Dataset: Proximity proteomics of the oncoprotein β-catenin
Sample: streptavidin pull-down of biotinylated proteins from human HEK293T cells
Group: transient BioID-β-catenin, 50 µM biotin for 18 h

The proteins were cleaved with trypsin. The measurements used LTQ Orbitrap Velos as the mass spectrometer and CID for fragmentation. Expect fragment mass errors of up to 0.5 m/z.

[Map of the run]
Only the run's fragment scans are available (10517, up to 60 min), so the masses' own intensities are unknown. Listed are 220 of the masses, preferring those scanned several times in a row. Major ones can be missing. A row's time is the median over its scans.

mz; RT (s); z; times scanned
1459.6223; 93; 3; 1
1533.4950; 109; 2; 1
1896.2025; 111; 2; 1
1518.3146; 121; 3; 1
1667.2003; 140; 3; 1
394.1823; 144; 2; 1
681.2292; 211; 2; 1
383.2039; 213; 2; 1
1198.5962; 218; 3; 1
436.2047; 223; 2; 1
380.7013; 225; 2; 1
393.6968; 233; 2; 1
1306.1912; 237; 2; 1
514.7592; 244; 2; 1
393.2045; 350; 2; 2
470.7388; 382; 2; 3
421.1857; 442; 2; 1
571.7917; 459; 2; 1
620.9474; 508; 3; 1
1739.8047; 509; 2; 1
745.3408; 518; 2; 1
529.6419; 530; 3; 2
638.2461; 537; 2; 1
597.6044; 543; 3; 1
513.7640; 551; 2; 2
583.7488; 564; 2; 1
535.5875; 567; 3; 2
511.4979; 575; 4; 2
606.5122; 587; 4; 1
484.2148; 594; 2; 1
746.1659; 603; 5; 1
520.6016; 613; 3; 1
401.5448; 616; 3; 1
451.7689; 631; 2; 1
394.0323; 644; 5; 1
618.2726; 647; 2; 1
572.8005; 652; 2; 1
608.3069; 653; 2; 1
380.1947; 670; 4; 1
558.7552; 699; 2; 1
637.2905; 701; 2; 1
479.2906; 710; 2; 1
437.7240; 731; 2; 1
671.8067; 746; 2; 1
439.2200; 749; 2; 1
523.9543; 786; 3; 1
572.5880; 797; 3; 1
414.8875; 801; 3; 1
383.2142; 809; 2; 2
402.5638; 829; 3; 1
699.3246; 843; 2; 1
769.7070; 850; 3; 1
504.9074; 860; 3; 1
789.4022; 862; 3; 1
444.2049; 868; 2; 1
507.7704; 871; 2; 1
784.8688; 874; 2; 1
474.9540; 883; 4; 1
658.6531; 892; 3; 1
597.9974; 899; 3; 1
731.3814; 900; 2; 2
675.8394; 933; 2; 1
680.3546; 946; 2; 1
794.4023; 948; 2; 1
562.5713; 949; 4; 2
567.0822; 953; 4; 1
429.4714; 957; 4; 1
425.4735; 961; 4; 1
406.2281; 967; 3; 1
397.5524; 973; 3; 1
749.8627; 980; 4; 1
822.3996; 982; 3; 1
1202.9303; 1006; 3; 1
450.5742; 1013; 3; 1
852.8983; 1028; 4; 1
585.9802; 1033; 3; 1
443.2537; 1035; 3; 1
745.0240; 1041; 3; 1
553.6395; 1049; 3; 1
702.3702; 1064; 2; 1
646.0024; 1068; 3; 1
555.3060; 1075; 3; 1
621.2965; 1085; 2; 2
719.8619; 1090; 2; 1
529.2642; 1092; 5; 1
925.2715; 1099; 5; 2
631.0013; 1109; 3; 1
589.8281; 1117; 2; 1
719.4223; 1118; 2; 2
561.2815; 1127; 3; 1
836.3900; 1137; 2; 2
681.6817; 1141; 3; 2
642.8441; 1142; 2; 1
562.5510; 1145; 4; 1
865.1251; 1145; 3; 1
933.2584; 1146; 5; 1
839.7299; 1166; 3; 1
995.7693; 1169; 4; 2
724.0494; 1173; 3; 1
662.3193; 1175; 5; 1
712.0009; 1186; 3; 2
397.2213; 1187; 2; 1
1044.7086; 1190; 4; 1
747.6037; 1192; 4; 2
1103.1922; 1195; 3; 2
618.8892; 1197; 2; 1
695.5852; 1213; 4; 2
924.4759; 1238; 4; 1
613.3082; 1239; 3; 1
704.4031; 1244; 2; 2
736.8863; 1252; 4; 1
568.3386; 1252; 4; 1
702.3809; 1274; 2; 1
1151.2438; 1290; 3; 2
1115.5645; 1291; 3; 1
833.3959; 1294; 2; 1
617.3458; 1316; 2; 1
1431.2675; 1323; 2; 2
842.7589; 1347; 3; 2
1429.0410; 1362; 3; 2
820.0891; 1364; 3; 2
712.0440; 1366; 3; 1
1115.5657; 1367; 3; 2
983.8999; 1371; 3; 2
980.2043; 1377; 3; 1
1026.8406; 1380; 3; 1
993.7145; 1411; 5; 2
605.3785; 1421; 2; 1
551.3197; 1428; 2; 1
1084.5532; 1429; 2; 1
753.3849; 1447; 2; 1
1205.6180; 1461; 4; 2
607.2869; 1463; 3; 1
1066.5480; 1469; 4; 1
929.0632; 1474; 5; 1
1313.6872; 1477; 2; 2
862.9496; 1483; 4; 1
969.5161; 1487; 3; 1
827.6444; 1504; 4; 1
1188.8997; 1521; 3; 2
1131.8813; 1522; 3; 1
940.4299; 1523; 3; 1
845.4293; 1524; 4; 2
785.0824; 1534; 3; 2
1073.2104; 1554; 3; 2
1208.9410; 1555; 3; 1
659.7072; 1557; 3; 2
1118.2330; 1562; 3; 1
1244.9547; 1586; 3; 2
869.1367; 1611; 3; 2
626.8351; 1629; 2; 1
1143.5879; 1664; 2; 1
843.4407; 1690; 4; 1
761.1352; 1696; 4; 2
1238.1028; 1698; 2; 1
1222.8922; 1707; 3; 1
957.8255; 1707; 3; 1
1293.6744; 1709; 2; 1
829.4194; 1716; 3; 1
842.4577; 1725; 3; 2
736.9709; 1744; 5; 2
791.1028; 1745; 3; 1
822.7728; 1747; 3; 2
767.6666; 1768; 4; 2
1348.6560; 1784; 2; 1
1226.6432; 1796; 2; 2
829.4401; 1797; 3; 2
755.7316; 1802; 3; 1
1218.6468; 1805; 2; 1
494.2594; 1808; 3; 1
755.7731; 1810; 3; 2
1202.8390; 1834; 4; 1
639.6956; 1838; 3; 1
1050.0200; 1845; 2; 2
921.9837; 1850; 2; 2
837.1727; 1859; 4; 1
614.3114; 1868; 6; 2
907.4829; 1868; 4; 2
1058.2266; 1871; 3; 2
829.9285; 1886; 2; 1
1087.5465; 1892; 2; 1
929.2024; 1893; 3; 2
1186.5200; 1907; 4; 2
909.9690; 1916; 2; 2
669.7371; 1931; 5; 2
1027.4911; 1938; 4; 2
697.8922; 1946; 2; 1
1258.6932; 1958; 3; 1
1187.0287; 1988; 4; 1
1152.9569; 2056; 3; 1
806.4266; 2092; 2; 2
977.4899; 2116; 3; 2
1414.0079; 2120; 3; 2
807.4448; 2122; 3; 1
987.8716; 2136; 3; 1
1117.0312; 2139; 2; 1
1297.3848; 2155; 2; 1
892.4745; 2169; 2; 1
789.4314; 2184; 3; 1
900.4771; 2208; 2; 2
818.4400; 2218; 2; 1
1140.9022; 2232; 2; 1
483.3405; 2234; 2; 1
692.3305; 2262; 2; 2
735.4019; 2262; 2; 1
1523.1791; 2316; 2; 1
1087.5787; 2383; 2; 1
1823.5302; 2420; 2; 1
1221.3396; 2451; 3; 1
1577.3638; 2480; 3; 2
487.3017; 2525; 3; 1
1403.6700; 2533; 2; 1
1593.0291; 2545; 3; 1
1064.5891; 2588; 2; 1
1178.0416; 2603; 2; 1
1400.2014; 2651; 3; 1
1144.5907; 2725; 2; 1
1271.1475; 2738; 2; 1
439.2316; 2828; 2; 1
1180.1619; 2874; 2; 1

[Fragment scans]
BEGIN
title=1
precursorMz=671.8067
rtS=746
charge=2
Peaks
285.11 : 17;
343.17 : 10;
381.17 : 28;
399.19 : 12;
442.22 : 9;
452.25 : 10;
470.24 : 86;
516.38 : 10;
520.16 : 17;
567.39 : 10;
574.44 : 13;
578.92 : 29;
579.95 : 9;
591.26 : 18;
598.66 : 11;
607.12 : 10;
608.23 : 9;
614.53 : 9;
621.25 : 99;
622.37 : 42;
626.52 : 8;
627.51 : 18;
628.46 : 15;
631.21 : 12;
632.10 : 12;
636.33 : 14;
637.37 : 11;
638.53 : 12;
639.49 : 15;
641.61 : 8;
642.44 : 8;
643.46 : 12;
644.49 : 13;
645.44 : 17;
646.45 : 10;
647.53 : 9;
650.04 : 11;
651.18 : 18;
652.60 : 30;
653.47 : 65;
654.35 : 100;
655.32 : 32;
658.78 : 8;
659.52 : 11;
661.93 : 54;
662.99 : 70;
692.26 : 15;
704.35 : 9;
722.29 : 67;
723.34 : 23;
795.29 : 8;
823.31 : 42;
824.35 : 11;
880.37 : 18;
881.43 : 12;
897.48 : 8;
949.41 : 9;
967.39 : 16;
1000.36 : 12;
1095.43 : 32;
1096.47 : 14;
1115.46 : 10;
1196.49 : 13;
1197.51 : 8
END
Likeliest peptide: ARDYDAMGSQTK
How sure: high, 99%
Peaks accounted for:
y5 520.16
y6 651.18
y7 722.29
y9 1000.36
y10 1115.46
y11(2+) 636.33
b3 343.17
b5 621.25
b6 692.26
b7 823.31
b8 880.37
b9 967.39
b10 1095.43
b11 1196.49
y7-H2O 704.35
b9-H2O 949.41
a7 795.29
p-H2O(2+) 662.99
b5 M+1 622.37
y7 M+1 723.34
b7 M+1 824.35
b8 M+1 881.43
b10 M+1 1096.47
b11 M+1 1197.51

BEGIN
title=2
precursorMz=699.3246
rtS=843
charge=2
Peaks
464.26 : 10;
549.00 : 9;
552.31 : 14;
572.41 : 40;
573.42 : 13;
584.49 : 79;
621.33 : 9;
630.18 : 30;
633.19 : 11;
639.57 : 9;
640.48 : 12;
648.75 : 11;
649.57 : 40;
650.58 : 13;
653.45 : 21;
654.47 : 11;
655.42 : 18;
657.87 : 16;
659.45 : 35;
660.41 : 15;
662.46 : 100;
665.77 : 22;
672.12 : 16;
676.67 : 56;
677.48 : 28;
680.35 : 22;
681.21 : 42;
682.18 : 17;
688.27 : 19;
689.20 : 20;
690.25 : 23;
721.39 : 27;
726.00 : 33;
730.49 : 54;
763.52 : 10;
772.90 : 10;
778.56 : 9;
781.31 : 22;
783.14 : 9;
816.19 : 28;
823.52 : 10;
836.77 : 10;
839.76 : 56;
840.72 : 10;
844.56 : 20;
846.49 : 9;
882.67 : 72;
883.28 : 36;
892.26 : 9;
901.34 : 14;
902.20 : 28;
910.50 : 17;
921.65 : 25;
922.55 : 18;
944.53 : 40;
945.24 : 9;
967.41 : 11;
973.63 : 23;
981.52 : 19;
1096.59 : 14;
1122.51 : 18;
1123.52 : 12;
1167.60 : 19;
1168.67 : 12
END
Likeliest peptide: TEADAEKTFEEK
How sure: high, 99%
Peaks accounted for:
y4 552.31
y5 653.45
y6 781.31
y7 910.50
y8 981.52
y9 1096.59
y9(2+) 549.00
y10 1167.60
y10(2+) 584.49
b8 846.49
b10 1122.51
p-H2O(2+) 690.25
y5 M+1 654.47
b10 M+1 1123.52
y10 M+1 1168.67

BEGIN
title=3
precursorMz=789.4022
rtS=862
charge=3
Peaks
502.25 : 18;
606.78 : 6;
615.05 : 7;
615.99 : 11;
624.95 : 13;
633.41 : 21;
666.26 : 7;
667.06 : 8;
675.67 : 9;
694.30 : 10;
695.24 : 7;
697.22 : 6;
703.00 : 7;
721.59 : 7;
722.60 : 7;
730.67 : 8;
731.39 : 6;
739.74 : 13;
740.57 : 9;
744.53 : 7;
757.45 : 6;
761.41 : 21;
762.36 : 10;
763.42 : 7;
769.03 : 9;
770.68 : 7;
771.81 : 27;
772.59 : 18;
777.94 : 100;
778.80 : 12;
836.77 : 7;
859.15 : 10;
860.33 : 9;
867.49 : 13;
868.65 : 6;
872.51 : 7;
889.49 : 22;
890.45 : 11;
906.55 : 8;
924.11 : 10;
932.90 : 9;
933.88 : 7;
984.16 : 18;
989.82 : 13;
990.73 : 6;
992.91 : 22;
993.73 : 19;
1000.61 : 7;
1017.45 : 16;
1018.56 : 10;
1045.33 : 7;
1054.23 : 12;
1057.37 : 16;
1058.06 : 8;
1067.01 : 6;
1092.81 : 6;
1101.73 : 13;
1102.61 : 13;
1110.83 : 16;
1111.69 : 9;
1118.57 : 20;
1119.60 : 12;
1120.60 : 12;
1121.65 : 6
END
Likeliest peptide: GPVKPTGGPGGGGTQTQQQMNQLK
How sure: high, 99%
Peaks accounted for:
y4 502.25
y5 633.41
y6 761.41
y7 889.49
y8 1017.45
y9 1118.57
y12(2+) 703.00
y13(2+) 731.39
y20(2+) 992.91
y21(2+) 1057.37
b15(2+) 624.95
b16(2+) 675.67
b19(2+) 867.49
b20(2+) 932.90
b22(2+) 1054.23
b23(2+) 1110.83
y7-NH3 872.51
b14-H2O 1102.61
b15-H2O(2+) 615.99
b20-H2O(2+) 924.11
b23-H2O(2+) 1101.73
y6 M+1 762.36
y7 M+1 890.45
y8 M+1 1018.56
y9 M+1 1119.60

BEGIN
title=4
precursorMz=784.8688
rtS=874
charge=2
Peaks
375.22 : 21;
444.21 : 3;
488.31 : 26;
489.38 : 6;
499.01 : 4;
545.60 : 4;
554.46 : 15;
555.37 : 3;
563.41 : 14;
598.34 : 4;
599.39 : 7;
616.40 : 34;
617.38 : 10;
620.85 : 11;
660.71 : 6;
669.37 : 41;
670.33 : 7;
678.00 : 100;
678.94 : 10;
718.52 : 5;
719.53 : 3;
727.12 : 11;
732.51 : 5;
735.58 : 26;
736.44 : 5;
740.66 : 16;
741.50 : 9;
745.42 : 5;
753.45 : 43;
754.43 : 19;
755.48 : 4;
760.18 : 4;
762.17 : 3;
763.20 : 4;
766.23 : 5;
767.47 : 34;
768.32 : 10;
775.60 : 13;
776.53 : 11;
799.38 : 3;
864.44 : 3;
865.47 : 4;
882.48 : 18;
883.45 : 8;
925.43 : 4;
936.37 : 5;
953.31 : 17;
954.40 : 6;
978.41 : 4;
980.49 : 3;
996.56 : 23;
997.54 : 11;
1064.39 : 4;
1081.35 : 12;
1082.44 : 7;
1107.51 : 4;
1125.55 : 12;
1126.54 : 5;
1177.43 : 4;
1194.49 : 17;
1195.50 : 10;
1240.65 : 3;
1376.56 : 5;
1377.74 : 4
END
Likeliest peptide: VDNDENEHQLSLR
How sure: high, 99%
Peaks accounted for:
y3 375.22
y4 488.31
y5 616.40
y6 753.45
y7 882.48
y8 996.56
y9 1125.55
y9(2+) 563.41
y10 1240.65
y10(2+) 620.85
y11(2+) 678.00
y12(2+) 735.58
b4 444.21
b8 953.31
b9 1081.35
b10 1194.49
y5-H2O 598.34
y5-NH3 599.39
y7-H2O 864.44
y7-NH3 865.47
y8-H2O 978.41
y9-H2O 1107.51
y9-H2O(2+) 554.46
b7-NH3 799.38
b8-NH3 936.37
b9-NH3 1064.39
b10-NH3 1177.43
b12-H2O 1376.56
a8 925.43
y4 M+1 489.38
y5 M+1 617.38
y6 M+1 754.43
y7 M+1 883.45
b8 M+1 954.40
y8 M+1 997.54
b9 M+1 1082.44
y9 M+1 1126.54
b10 M+1 1195.50
b12-H2O M+1 1377.74

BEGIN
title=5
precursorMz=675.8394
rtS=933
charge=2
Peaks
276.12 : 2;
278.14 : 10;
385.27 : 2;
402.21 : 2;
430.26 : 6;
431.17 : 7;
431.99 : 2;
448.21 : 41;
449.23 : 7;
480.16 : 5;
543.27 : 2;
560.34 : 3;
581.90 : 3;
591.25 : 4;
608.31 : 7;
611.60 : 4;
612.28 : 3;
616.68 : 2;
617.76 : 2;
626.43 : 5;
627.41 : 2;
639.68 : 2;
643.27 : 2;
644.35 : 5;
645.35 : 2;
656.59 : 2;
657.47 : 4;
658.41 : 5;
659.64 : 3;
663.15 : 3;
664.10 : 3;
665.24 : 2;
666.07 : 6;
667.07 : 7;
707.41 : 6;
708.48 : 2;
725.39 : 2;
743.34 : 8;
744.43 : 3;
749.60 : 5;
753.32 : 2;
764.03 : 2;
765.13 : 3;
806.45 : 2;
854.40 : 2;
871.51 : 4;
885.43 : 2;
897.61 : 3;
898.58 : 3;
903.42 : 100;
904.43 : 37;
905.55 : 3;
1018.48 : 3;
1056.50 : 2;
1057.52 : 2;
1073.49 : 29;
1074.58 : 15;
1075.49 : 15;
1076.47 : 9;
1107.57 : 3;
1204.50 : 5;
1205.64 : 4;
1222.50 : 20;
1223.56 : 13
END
Likeliest peptide: KFGDPVVQSDMK
How sure: high, 99%
Peaks accounted for:
y2 278.14
y4 480.16
y5 608.31
y6 707.41
y7 806.45
y8 903.42
y9 1018.48
y10 1075.49
y11 1222.50
b2 276.12
b4 448.21
b6 644.35
b7 743.34
b8 871.51
b10 1073.49
y5-NH3 591.25
y8-H2O 885.43
b4-H2O 430.26
b4-NH3 431.17
b6-H2O 626.43
b7-H2O 725.39
b8-NH3 854.40
b10-NH3 1056.50
b4-NH3 M+1 431.99
b4 M+1 449.23
b6 M+1 645.35
y6 M+1 708.48
b7 M+1 744.43
y8 M+1 904.43
b10 M+1 1074.58
y10 M+1 1076.47
y11 M+1 1223.56

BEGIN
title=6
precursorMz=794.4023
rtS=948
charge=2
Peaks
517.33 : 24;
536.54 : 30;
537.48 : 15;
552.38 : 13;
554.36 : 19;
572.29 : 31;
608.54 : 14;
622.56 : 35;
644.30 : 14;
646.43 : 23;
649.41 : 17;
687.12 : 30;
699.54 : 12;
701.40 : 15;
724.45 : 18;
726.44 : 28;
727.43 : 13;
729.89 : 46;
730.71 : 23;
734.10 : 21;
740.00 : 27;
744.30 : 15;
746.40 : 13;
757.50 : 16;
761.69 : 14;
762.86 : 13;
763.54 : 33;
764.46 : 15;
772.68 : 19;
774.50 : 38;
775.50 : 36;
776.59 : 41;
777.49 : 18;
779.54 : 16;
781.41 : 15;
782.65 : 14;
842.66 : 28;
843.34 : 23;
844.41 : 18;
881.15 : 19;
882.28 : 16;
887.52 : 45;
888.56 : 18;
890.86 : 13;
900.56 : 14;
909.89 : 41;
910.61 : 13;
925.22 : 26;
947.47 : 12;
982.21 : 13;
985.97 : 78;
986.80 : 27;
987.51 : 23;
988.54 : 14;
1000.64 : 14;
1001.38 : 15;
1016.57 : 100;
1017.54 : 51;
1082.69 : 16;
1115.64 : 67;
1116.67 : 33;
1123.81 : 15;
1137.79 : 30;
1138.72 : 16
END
Likeliest peptide: TNEKVELQELNDR
How sure: high, 99%
Peaks accounted for:
y4 517.33
y5 646.43
y6 774.50
y7 887.52
y8 1016.57
y9 1115.64
y10(2+) 622.56
y11(2+) 687.12
b5 572.29
b6 701.40
b5-H2O 554.36
y7 M+1 888.56
y8 M+1 1017.54
y9 M+1 1116.67

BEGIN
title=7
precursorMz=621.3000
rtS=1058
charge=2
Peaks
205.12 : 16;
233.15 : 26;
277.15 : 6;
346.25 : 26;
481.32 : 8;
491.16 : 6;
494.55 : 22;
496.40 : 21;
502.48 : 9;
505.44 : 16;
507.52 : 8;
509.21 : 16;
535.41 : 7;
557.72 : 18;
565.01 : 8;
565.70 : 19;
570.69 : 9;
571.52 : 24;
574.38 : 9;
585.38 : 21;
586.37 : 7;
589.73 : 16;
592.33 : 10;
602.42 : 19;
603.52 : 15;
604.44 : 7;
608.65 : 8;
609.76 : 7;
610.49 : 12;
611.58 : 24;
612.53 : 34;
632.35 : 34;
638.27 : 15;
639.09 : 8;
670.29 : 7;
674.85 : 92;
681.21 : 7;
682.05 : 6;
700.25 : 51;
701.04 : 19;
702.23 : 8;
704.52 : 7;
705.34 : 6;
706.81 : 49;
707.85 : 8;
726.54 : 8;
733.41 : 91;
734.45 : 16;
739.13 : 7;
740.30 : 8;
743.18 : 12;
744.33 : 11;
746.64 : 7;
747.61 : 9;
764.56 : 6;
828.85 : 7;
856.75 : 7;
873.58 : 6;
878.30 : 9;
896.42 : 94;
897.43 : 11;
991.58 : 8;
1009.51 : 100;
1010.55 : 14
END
Likeliest peptide: TMLYTPQEMK
How sure: high, 99%
Peaks accounted for:
y4 535.41
y5 632.35
y6 733.41
y7 896.42
y8 1009.51
y8(2+) 505.44
b2 233.15
b3 346.25
b4 509.21
y8-H2O 991.58
y8-H2O(2+) 496.40
b4-H2O 491.16
b5-H2O 592.33
a2 205.12
a4 481.32
p-H2O(2+) 612.53
y6 M+1 734.45
y7 M+1 897.43
y8 M+1 1010.55

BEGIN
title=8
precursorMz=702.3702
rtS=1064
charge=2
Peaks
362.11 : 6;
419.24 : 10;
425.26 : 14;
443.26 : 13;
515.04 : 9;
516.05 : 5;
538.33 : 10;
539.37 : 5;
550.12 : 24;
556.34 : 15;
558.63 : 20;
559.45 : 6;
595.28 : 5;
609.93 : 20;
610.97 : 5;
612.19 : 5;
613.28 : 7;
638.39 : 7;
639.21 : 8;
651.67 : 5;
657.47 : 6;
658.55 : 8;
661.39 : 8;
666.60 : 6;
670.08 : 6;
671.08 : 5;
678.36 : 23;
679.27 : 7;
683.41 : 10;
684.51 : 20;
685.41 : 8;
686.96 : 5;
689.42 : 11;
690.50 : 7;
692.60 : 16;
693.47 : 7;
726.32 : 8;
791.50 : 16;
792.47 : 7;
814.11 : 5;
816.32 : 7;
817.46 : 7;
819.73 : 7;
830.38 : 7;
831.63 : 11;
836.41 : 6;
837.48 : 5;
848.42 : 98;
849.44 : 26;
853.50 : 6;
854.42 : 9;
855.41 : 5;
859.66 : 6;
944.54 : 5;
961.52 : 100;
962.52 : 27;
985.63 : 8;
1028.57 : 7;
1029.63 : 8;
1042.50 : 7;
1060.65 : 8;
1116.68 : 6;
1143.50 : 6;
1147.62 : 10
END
Likeliest peptide: AGQSVIGLQMGTNK
How sure: high, 99%
Peaks accounted for:
y3 362.11
y4 419.24
y5 550.12
y6 678.36
y7 791.50
y8 848.42
y9 961.52
y10 1060.65
y11 1147.62
y12(2+) 638.39
b5 443.26
b6 556.34
b7 613.28
b8 726.32
b9 854.42
b10 985.63
b11 1042.50
b12 1143.50
y6-NH3 661.39
y8-H2O 830.38
y9-NH3 944.54
b5-H2O 425.26
b6-H2O 538.33
b7-H2O 595.28
b9-H2O 836.41
y6 M+1 679.27
y7 M+1 792.47
y8 M+1 849.44
b9 M+1 855.41
y9 M+1 962.52

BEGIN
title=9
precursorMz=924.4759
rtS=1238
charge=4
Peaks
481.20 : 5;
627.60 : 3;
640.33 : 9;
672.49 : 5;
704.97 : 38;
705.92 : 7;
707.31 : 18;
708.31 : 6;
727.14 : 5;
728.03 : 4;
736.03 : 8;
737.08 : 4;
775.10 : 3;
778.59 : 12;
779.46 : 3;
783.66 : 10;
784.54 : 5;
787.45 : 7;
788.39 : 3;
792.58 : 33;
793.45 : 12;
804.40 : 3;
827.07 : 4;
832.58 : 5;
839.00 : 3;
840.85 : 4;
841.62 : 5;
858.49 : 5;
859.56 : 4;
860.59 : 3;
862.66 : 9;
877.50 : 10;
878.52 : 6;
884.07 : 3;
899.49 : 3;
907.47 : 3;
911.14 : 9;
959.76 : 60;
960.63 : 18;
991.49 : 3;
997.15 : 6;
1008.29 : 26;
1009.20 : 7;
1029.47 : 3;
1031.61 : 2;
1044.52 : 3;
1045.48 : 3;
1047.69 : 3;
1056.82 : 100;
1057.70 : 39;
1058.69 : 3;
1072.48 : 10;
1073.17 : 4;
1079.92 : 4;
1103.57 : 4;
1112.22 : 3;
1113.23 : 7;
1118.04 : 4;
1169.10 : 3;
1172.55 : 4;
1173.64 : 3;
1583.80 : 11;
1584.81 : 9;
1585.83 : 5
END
Likeliest peptide: [+42.0106]-ATEHPEPPKAELQLPPPPPPGHYGAWAAQELQAK
How sure: high, 99%
Peaks accounted for:
y7 787.45
y8 858.49
y9 1044.52
y11 1172.55
y16(2+) 862.66
y17(2+) 911.14
y18(2+) 959.76
y18(3+) 640.33
y19(2+) 1008.29
y20(2+) 1056.82
y20(3+) 704.97
y21(2+) 1113.23
b4 481.20
b6 707.31
b7 804.40
b9 1029.47
b13(2+) 736.03
b14 1583.80
b14(2+) 792.58
b14-H2O(2+) 783.66
y30(3+) or a10 1072.48
b6 M+1 708.31
y7 M+1 788.39
y9 M+1 1045.48
y11 M+1 1173.64
b14 M+1 1584.81

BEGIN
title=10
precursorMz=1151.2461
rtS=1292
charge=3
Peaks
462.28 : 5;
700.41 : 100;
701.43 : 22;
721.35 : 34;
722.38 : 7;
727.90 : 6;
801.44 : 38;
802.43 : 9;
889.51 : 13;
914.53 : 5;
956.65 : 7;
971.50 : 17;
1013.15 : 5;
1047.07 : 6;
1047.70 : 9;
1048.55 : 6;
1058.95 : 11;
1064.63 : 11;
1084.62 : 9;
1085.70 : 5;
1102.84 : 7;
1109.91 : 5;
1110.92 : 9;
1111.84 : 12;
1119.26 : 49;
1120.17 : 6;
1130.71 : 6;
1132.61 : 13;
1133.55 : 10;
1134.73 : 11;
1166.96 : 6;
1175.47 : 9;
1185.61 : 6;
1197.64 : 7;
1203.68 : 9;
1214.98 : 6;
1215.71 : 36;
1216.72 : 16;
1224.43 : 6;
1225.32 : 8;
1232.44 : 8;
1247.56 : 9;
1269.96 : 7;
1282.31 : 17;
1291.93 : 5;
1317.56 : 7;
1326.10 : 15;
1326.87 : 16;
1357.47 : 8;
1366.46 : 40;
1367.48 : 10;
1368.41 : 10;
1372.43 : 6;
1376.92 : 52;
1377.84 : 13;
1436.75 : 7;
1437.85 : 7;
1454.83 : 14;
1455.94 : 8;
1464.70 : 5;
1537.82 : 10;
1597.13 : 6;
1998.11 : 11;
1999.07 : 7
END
Likeliest peptide: GAMPPAPVPAGTPAPPGPATMMPDGTLGLTPPTTER
How sure: fairly high, 90%
Peaks accounted for:
y6 700.41
y7 801.44
y8 914.53
y9 971.50
y10 1084.62
y11 1185.61
y14 1454.83
y14(2+) 727.90
y22(2+) 1119.26
y26(2+) 1282.31
y28(2+) 1366.46
y33(2+) 1597.13
b8 721.35
b10 889.51
b12 1047.70
b14 1215.71
b22 1998.11
b29(2+) 1326.10
b30(2+) 1376.92
y14-H2O 1436.75
y20-H2O(2+) 1013.15
b14-H2O 1197.64
b26-H2O(2+) 1175.47
y6 M+1 701.43
b8 M+1 722.38
y7 M+1 802.43
b12 M+1 1048.55
y10 M+1 1085.70
b14 M+1 1216.72
y14 M+1 1455.94
b22 M+1 1999.07

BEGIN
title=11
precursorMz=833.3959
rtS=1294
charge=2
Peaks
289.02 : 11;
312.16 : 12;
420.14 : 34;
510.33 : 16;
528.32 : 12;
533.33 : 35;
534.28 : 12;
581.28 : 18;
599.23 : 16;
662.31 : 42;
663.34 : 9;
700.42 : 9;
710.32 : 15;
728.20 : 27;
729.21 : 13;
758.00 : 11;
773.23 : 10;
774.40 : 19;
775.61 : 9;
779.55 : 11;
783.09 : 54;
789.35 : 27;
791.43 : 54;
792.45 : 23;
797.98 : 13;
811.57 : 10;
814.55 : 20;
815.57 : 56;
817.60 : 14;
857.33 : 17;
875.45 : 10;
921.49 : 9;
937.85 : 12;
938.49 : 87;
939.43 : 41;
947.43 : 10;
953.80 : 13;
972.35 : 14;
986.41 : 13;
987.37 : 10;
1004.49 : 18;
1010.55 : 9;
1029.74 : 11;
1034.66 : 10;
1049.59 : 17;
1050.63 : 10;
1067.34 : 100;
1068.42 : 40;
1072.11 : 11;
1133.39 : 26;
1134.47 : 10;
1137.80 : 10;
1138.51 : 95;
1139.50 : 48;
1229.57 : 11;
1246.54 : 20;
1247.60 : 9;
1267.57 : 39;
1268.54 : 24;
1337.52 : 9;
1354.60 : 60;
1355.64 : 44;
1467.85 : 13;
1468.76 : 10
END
Likeliest peptide: TPLSEAEFEEIMNR
How sure: high, 99%
Peaks accounted for:
y2 289.02
y3 420.14
y4 533.33
y5 662.31
y6 791.43
y7 938.49
y8 1067.34
y9 1138.51
y10 1267.57
y11 1354.60
y13(2+) 783.09
b3 312.16
b5 528.32
b6 599.23
b7 728.20
b8 875.45
b9 1004.49
b10 1133.39
b11 1246.54
y11-NH3 1337.52
b5-H2O 510.33
b6-H2O 581.28
b7-H2O 710.32
b8-H2O 857.33
b9-H2O 986.41
y5 M+1 663.34
b7 M+1 729.21
y6 M+1 792.45
y7 M+1 939.43
b9-H2O M+1 987.37
y8 M+1 1068.42
b10 M+1 1134.47
y9 M+1 1139.50
b11 M+1 1247.60
y10 M+1 1268.54
y11 M+1 1355.64

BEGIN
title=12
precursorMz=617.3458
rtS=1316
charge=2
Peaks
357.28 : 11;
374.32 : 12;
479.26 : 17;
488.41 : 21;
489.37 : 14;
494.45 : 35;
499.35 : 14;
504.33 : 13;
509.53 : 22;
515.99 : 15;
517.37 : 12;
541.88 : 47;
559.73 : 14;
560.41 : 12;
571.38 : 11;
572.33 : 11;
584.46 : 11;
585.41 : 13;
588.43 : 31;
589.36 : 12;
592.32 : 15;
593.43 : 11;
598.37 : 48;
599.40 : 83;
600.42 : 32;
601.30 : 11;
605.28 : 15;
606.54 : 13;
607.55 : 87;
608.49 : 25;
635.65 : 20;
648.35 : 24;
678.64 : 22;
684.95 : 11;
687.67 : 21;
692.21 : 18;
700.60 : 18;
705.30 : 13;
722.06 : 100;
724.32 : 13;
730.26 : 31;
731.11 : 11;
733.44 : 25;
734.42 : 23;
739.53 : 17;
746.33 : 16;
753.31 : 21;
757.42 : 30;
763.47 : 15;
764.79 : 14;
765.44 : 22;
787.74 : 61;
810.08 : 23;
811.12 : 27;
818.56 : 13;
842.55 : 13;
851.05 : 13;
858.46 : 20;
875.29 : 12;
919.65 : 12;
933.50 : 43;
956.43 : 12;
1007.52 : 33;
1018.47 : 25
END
Likeliest peptide: DFLAGGIAAAISK
How sure: fairly high, 90%
Peaks accounted for:
y6 560.41
y8 730.26
y9 787.74
y10 858.46
b5 504.33
y8 M+1 731.11

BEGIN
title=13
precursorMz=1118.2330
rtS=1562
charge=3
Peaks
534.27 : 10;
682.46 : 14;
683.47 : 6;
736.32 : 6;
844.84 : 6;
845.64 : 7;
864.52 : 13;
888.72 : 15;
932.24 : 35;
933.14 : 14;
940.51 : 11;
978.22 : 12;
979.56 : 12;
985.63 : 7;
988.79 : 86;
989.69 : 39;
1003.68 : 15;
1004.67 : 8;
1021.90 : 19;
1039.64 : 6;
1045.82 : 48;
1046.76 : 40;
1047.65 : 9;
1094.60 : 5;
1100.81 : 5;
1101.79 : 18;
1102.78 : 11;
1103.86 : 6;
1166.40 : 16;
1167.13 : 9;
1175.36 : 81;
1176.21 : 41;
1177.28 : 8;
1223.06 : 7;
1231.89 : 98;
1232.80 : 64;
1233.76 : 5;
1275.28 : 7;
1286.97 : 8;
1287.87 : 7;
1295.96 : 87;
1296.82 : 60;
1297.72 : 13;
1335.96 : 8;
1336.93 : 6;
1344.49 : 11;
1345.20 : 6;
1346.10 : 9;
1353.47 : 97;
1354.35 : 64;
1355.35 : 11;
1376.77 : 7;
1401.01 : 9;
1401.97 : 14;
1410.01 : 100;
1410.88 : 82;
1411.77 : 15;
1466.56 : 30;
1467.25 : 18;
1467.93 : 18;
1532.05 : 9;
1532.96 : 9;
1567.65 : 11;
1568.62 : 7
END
Likeliest peptide: AFAMIIDKLEEDISSSMTN[+0.9840]STAASRPPVTLR
How sure: medium, 70%
Peaks accounted for:
y6 682.46
y16(2+) 845.64
y18(2+) 932.24
y22(2+) 1175.36
y23(2+) 1231.89
y24(2+) 1295.96
y24(3+) 864.52
y25(2+) 1353.47
y26(2+) 1410.01
y26(3+) 940.51
y27(2+) 1466.56
y27(3+) 978.22
y28(3+) 1021.90
y29(2+) 1567.65
y29(3+) 1045.82
y30(3+) 1094.60
b5 534.27
b9 1003.68
b12 1376.77
y9-NH3 979.56
y23-H2O(2+) 1223.06
b9-H2O 985.63
y19(2+) or b28(3+) 988.79
y6 M+1 683.47
b9 M+1 1004.67

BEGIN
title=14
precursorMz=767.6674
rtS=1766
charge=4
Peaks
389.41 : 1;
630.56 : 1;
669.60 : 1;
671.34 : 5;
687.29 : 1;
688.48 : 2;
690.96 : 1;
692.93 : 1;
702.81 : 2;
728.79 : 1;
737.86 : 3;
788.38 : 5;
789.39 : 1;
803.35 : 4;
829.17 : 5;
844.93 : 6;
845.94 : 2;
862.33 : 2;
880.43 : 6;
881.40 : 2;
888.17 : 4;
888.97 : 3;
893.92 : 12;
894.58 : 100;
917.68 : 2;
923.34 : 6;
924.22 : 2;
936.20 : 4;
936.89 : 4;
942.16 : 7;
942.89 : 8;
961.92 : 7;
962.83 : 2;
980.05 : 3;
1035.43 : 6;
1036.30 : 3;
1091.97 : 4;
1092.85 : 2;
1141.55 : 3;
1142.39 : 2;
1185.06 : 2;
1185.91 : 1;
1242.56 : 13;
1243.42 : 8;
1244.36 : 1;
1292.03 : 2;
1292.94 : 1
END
Likeliest peptide: MLGSPVDSVLFYAITTLHNLLLHQEGAK
How sure: fairly high, 90%
Peaks accounted for:
y24(3+) 893.92
y22(2+) or y11-NH3 1242.56

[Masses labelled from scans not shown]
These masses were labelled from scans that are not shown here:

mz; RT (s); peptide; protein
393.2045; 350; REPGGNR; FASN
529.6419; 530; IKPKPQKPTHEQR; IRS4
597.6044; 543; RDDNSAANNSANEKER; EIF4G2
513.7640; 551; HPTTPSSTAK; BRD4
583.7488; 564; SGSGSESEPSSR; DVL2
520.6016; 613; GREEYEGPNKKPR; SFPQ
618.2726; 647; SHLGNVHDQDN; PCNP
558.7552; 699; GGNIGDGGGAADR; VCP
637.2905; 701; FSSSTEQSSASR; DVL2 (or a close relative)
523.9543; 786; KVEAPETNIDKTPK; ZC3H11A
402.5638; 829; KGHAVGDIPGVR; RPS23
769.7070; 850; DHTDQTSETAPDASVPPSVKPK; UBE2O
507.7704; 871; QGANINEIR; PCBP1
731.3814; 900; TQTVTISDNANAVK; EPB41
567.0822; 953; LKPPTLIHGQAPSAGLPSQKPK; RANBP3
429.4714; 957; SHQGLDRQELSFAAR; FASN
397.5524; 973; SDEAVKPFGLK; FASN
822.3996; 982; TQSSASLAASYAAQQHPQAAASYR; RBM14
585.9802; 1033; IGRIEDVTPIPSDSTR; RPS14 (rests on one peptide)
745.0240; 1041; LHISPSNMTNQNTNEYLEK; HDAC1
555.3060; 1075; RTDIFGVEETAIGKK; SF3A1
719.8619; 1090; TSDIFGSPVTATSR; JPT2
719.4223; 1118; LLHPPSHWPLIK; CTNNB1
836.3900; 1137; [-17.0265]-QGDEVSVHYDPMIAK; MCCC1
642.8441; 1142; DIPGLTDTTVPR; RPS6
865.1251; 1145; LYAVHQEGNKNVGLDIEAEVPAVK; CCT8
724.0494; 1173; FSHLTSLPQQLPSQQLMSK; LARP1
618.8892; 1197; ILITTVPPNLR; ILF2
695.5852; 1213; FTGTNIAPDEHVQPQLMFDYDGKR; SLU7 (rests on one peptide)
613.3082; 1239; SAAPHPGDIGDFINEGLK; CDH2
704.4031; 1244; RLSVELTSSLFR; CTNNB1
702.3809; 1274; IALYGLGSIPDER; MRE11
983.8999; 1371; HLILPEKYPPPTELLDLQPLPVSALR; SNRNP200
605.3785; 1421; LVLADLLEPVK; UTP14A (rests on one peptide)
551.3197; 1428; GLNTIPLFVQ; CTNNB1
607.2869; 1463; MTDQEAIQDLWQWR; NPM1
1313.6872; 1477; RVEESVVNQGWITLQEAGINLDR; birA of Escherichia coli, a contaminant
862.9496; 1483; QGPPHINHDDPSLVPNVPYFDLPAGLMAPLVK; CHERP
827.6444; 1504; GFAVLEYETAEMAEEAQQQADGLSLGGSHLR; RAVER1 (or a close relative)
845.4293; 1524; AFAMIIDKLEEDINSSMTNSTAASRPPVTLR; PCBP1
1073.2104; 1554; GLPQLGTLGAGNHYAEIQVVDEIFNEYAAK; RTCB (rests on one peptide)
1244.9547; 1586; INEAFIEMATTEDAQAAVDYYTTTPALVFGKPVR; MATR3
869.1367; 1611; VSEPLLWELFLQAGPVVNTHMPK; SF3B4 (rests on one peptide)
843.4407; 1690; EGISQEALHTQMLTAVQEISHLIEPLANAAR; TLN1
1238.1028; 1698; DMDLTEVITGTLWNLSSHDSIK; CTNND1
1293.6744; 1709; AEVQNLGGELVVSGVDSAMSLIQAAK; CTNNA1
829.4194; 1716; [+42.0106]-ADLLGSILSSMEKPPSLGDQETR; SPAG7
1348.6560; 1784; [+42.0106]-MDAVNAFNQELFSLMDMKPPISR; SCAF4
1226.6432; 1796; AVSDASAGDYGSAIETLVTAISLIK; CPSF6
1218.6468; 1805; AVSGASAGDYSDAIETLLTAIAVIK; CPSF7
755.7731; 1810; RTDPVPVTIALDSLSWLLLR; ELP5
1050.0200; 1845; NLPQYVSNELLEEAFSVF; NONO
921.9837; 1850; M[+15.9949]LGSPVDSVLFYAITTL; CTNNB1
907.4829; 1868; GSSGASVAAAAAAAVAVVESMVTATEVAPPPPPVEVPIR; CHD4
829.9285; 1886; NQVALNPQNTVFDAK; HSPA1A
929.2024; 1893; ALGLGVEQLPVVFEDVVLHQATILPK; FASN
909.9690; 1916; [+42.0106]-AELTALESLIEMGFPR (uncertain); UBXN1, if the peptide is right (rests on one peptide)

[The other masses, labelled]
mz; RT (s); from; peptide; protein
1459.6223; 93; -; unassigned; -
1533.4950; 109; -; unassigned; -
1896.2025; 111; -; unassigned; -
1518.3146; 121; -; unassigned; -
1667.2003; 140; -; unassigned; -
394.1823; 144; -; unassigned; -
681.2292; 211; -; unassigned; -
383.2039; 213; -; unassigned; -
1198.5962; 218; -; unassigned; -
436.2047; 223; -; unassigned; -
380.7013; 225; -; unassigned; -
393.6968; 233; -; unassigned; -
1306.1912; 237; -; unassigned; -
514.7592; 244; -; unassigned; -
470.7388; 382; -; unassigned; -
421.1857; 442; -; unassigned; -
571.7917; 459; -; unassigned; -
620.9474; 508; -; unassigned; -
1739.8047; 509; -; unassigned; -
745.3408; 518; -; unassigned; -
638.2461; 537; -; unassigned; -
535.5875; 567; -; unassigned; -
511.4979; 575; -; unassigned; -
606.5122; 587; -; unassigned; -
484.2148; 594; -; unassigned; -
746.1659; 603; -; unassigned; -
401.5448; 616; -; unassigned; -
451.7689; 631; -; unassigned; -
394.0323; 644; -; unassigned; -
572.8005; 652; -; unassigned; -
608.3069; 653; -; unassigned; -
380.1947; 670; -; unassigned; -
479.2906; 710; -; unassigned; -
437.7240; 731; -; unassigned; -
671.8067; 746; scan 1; ARDYDAMGSQTK; RUVBL2
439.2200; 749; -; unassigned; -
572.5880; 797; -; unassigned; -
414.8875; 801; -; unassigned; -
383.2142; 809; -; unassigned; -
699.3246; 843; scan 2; TEADAEKTFEEK; NCL
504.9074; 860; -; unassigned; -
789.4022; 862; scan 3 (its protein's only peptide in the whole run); GPVKPTGGPGGGGTQTQQQMNQLK; DDX6 (rests on one peptide)
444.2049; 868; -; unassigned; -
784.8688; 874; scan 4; VDNDENEHQLSLR; NPM1
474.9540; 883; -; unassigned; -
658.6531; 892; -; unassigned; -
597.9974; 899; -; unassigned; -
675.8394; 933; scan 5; KFGDPVVQSDMK; HSPA1A
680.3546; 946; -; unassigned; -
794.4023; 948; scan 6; TNEKVELQELNDR; VIM (or a close relative)
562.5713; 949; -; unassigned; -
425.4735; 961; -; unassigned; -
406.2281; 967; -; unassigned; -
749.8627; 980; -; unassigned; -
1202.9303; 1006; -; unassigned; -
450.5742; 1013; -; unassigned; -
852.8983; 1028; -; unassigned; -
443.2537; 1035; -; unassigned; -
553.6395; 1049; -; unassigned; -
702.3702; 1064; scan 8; AGQSVIGLQMGTNK; CNN3
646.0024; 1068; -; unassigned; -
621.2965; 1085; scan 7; TMLYTPQEMK; RUVBL1
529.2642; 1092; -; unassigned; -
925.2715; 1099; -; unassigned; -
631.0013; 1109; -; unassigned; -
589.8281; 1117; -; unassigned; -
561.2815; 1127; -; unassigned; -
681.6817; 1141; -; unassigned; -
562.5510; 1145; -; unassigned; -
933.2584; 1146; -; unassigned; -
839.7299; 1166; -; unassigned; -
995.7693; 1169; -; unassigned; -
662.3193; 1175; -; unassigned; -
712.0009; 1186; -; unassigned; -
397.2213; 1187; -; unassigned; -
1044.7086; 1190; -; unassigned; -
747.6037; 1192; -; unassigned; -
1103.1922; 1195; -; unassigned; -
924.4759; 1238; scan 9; [+42.0106]-ATEHPEPPKAELQLPPPPPPGHYGAWAAQELQAK; SF3B2
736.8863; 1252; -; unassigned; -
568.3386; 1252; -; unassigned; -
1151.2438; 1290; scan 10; GAMPPAPVPAGTPAPPGPATMMPDGTLGLTPPTTER; NONO
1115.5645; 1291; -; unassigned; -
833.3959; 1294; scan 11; TPLSEAEFEEIMNR; CPSF6
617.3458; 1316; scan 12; DFLAGGIAAAISK; SLC25A6
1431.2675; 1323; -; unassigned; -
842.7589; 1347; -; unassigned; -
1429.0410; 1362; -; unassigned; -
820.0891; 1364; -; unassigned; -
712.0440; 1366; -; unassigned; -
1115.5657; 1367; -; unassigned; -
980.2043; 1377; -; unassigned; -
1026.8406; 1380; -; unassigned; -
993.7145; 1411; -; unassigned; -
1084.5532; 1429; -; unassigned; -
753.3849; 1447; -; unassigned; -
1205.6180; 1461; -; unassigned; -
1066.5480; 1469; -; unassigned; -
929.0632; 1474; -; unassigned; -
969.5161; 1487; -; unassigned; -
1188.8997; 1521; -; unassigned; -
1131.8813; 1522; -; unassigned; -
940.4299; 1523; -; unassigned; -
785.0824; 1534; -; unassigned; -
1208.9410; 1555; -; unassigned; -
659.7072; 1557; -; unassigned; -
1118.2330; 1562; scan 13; AFAMIIDKLEEDISSSMTN[+0.9840]STAASRPPVTLR (uncertain); PCBP2, if the peptide is right
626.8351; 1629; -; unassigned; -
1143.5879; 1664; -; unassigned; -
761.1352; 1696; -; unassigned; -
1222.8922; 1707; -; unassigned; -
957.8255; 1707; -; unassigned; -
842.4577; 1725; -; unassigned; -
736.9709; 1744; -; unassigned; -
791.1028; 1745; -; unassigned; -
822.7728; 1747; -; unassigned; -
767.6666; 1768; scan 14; MLGSPVDSVLFYAITTLHNLLLHQEGAK; CTNNB1
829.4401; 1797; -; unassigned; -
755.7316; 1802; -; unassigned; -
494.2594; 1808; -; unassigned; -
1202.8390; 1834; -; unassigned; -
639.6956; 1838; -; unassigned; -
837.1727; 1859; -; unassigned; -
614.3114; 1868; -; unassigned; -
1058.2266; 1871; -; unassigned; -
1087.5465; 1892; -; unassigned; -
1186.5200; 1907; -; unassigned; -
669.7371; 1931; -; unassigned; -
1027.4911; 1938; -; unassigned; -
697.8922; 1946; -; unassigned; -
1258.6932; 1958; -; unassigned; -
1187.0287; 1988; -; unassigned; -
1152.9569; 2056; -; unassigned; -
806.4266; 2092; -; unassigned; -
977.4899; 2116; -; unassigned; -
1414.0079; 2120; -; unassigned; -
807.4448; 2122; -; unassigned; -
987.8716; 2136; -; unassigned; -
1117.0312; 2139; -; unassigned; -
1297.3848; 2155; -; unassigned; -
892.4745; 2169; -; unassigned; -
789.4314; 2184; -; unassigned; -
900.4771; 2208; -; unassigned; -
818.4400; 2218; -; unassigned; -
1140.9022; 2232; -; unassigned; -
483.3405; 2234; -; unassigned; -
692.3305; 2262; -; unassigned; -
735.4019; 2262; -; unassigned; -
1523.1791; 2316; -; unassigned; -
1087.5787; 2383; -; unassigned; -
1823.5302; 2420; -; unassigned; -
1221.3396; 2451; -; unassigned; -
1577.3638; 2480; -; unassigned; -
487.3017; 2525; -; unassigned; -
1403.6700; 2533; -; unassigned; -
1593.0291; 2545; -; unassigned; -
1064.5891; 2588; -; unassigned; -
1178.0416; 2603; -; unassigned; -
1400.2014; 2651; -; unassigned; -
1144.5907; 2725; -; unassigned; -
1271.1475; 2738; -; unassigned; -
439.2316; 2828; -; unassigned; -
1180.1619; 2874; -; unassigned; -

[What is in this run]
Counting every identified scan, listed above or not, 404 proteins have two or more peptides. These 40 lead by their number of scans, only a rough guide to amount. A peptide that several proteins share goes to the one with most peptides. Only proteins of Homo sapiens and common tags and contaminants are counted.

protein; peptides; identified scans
Catenin beta-1 (CTNNB1, P35222); 93; 484
Bifunctional ligase/repressor BirA (birA, P06709, Escherichia coli), a common contaminant; 60; 481
Fatty acid synthase (FASN, P49327); 100; 146
Pyruvate carboxylase, mitochondrial (PC, P11498); 46; 61
Filamin-A (FLNA, P21333); 43; 54
Splicing factor, proline- and glutamine-rich (SFPQ, P23246); 30; 43
Heat shock 70 kDa protein 1A (HSPA1A, P0DMV8); 29; 41
T-complex protein 1 subunit theta (CCT8, P50990); 32; 40
Non-POU domain-containing octamer-binding protein (NONO, Q15233); 24; 37
Streptavidin (P22629, Streptomyces avidinii), a common contaminant; 8; 37
Endoplasmic reticulum chaperone BiP (HSPA5, P11021); 27; 32
Double-strand break repair protein MRE11 (MRE11, P49959); 21; 28
Heterogeneous nuclear ribonucleoprotein M (HNRNPM, P52272); 22; 27
Src substrate cortactin (CTTN, Q14247); 22; 26
Chromodomain-helicase-DNA-binding protein 4 (CHD4, Q14839); 19; 25
Heat shock cognate 71 kDa protein (HSPA8, P11142); 18; 25
Afadin (AFDN, P55196); 22; 24
Heterogeneous nuclear ribonucleoprotein K (HNRNPK, P61978); 18; 23
Eukaryotic translation initiation factor 4B (EIF4B, P23588); 18; 21
Nucleophosmin (NPM1, P06748); 10; 21
Talin-1 (TLN1, Q9Y490); 18; 20
Splicing factor 3B subunit 2 (SF3B2, Q13435); 17; 20
Host cell factor 1 (HCFC1, P51610); 19; 19
YLP motif-containing protein 1 (YLPM1, P49750); 17; 19
Splicing factor 3B subunit 1 (SF3B1, O75533); 16; 17
Coatomer subunit gamma-2 (COPG2, Q9UBF2); 13; 17
RNA-binding protein 26 (RBM26, Q5T8P6); 14; 16
Serine/threonine-protein phosphatase 1 regulatory subunit 10 (PPP1R10, Q96QC0); 13; 16
SERPINE1 mRNA-binding protein 1 (SERBP1, Q8NC51); 12; 16
Cleavage and polyadenylation specificity factor subunit 5 (NUDT21, O43809); 12; 16
Cleavage and polyadenylation specificity factor subunit 6 (CPSF6, Q16630); 10; 16
Acetyl-CoA carboxylase 1 (ACACA, Q13085); 15; 15
Probable ATP-dependent RNA helicase DDX46 (DDX46, Q7L014); 15; 15
Cytoskeleton-associated protein 5 (CKAP5, Q14008); 14; 15
Vimentin (VIM, P08670); 14; 15
ATP-binding cassette sub-family F member 2 (ABCF2, Q9UG63); 13; 15
U2 snRNP-associated SURP motif-containing protein (U2SURP, O15042); 13; 15
Heterogeneous nuclear ribonucleoproteins A2/B1 (HNRNPA2B1, P22626); 13; 15
Heterogeneous nuclear ribonucleoprotein A1 (HNRNPA1, P09651); 11; 15
Propionyl-CoA carboxylase alpha chain, mitochondrial (PCCA, P05165); 13; 14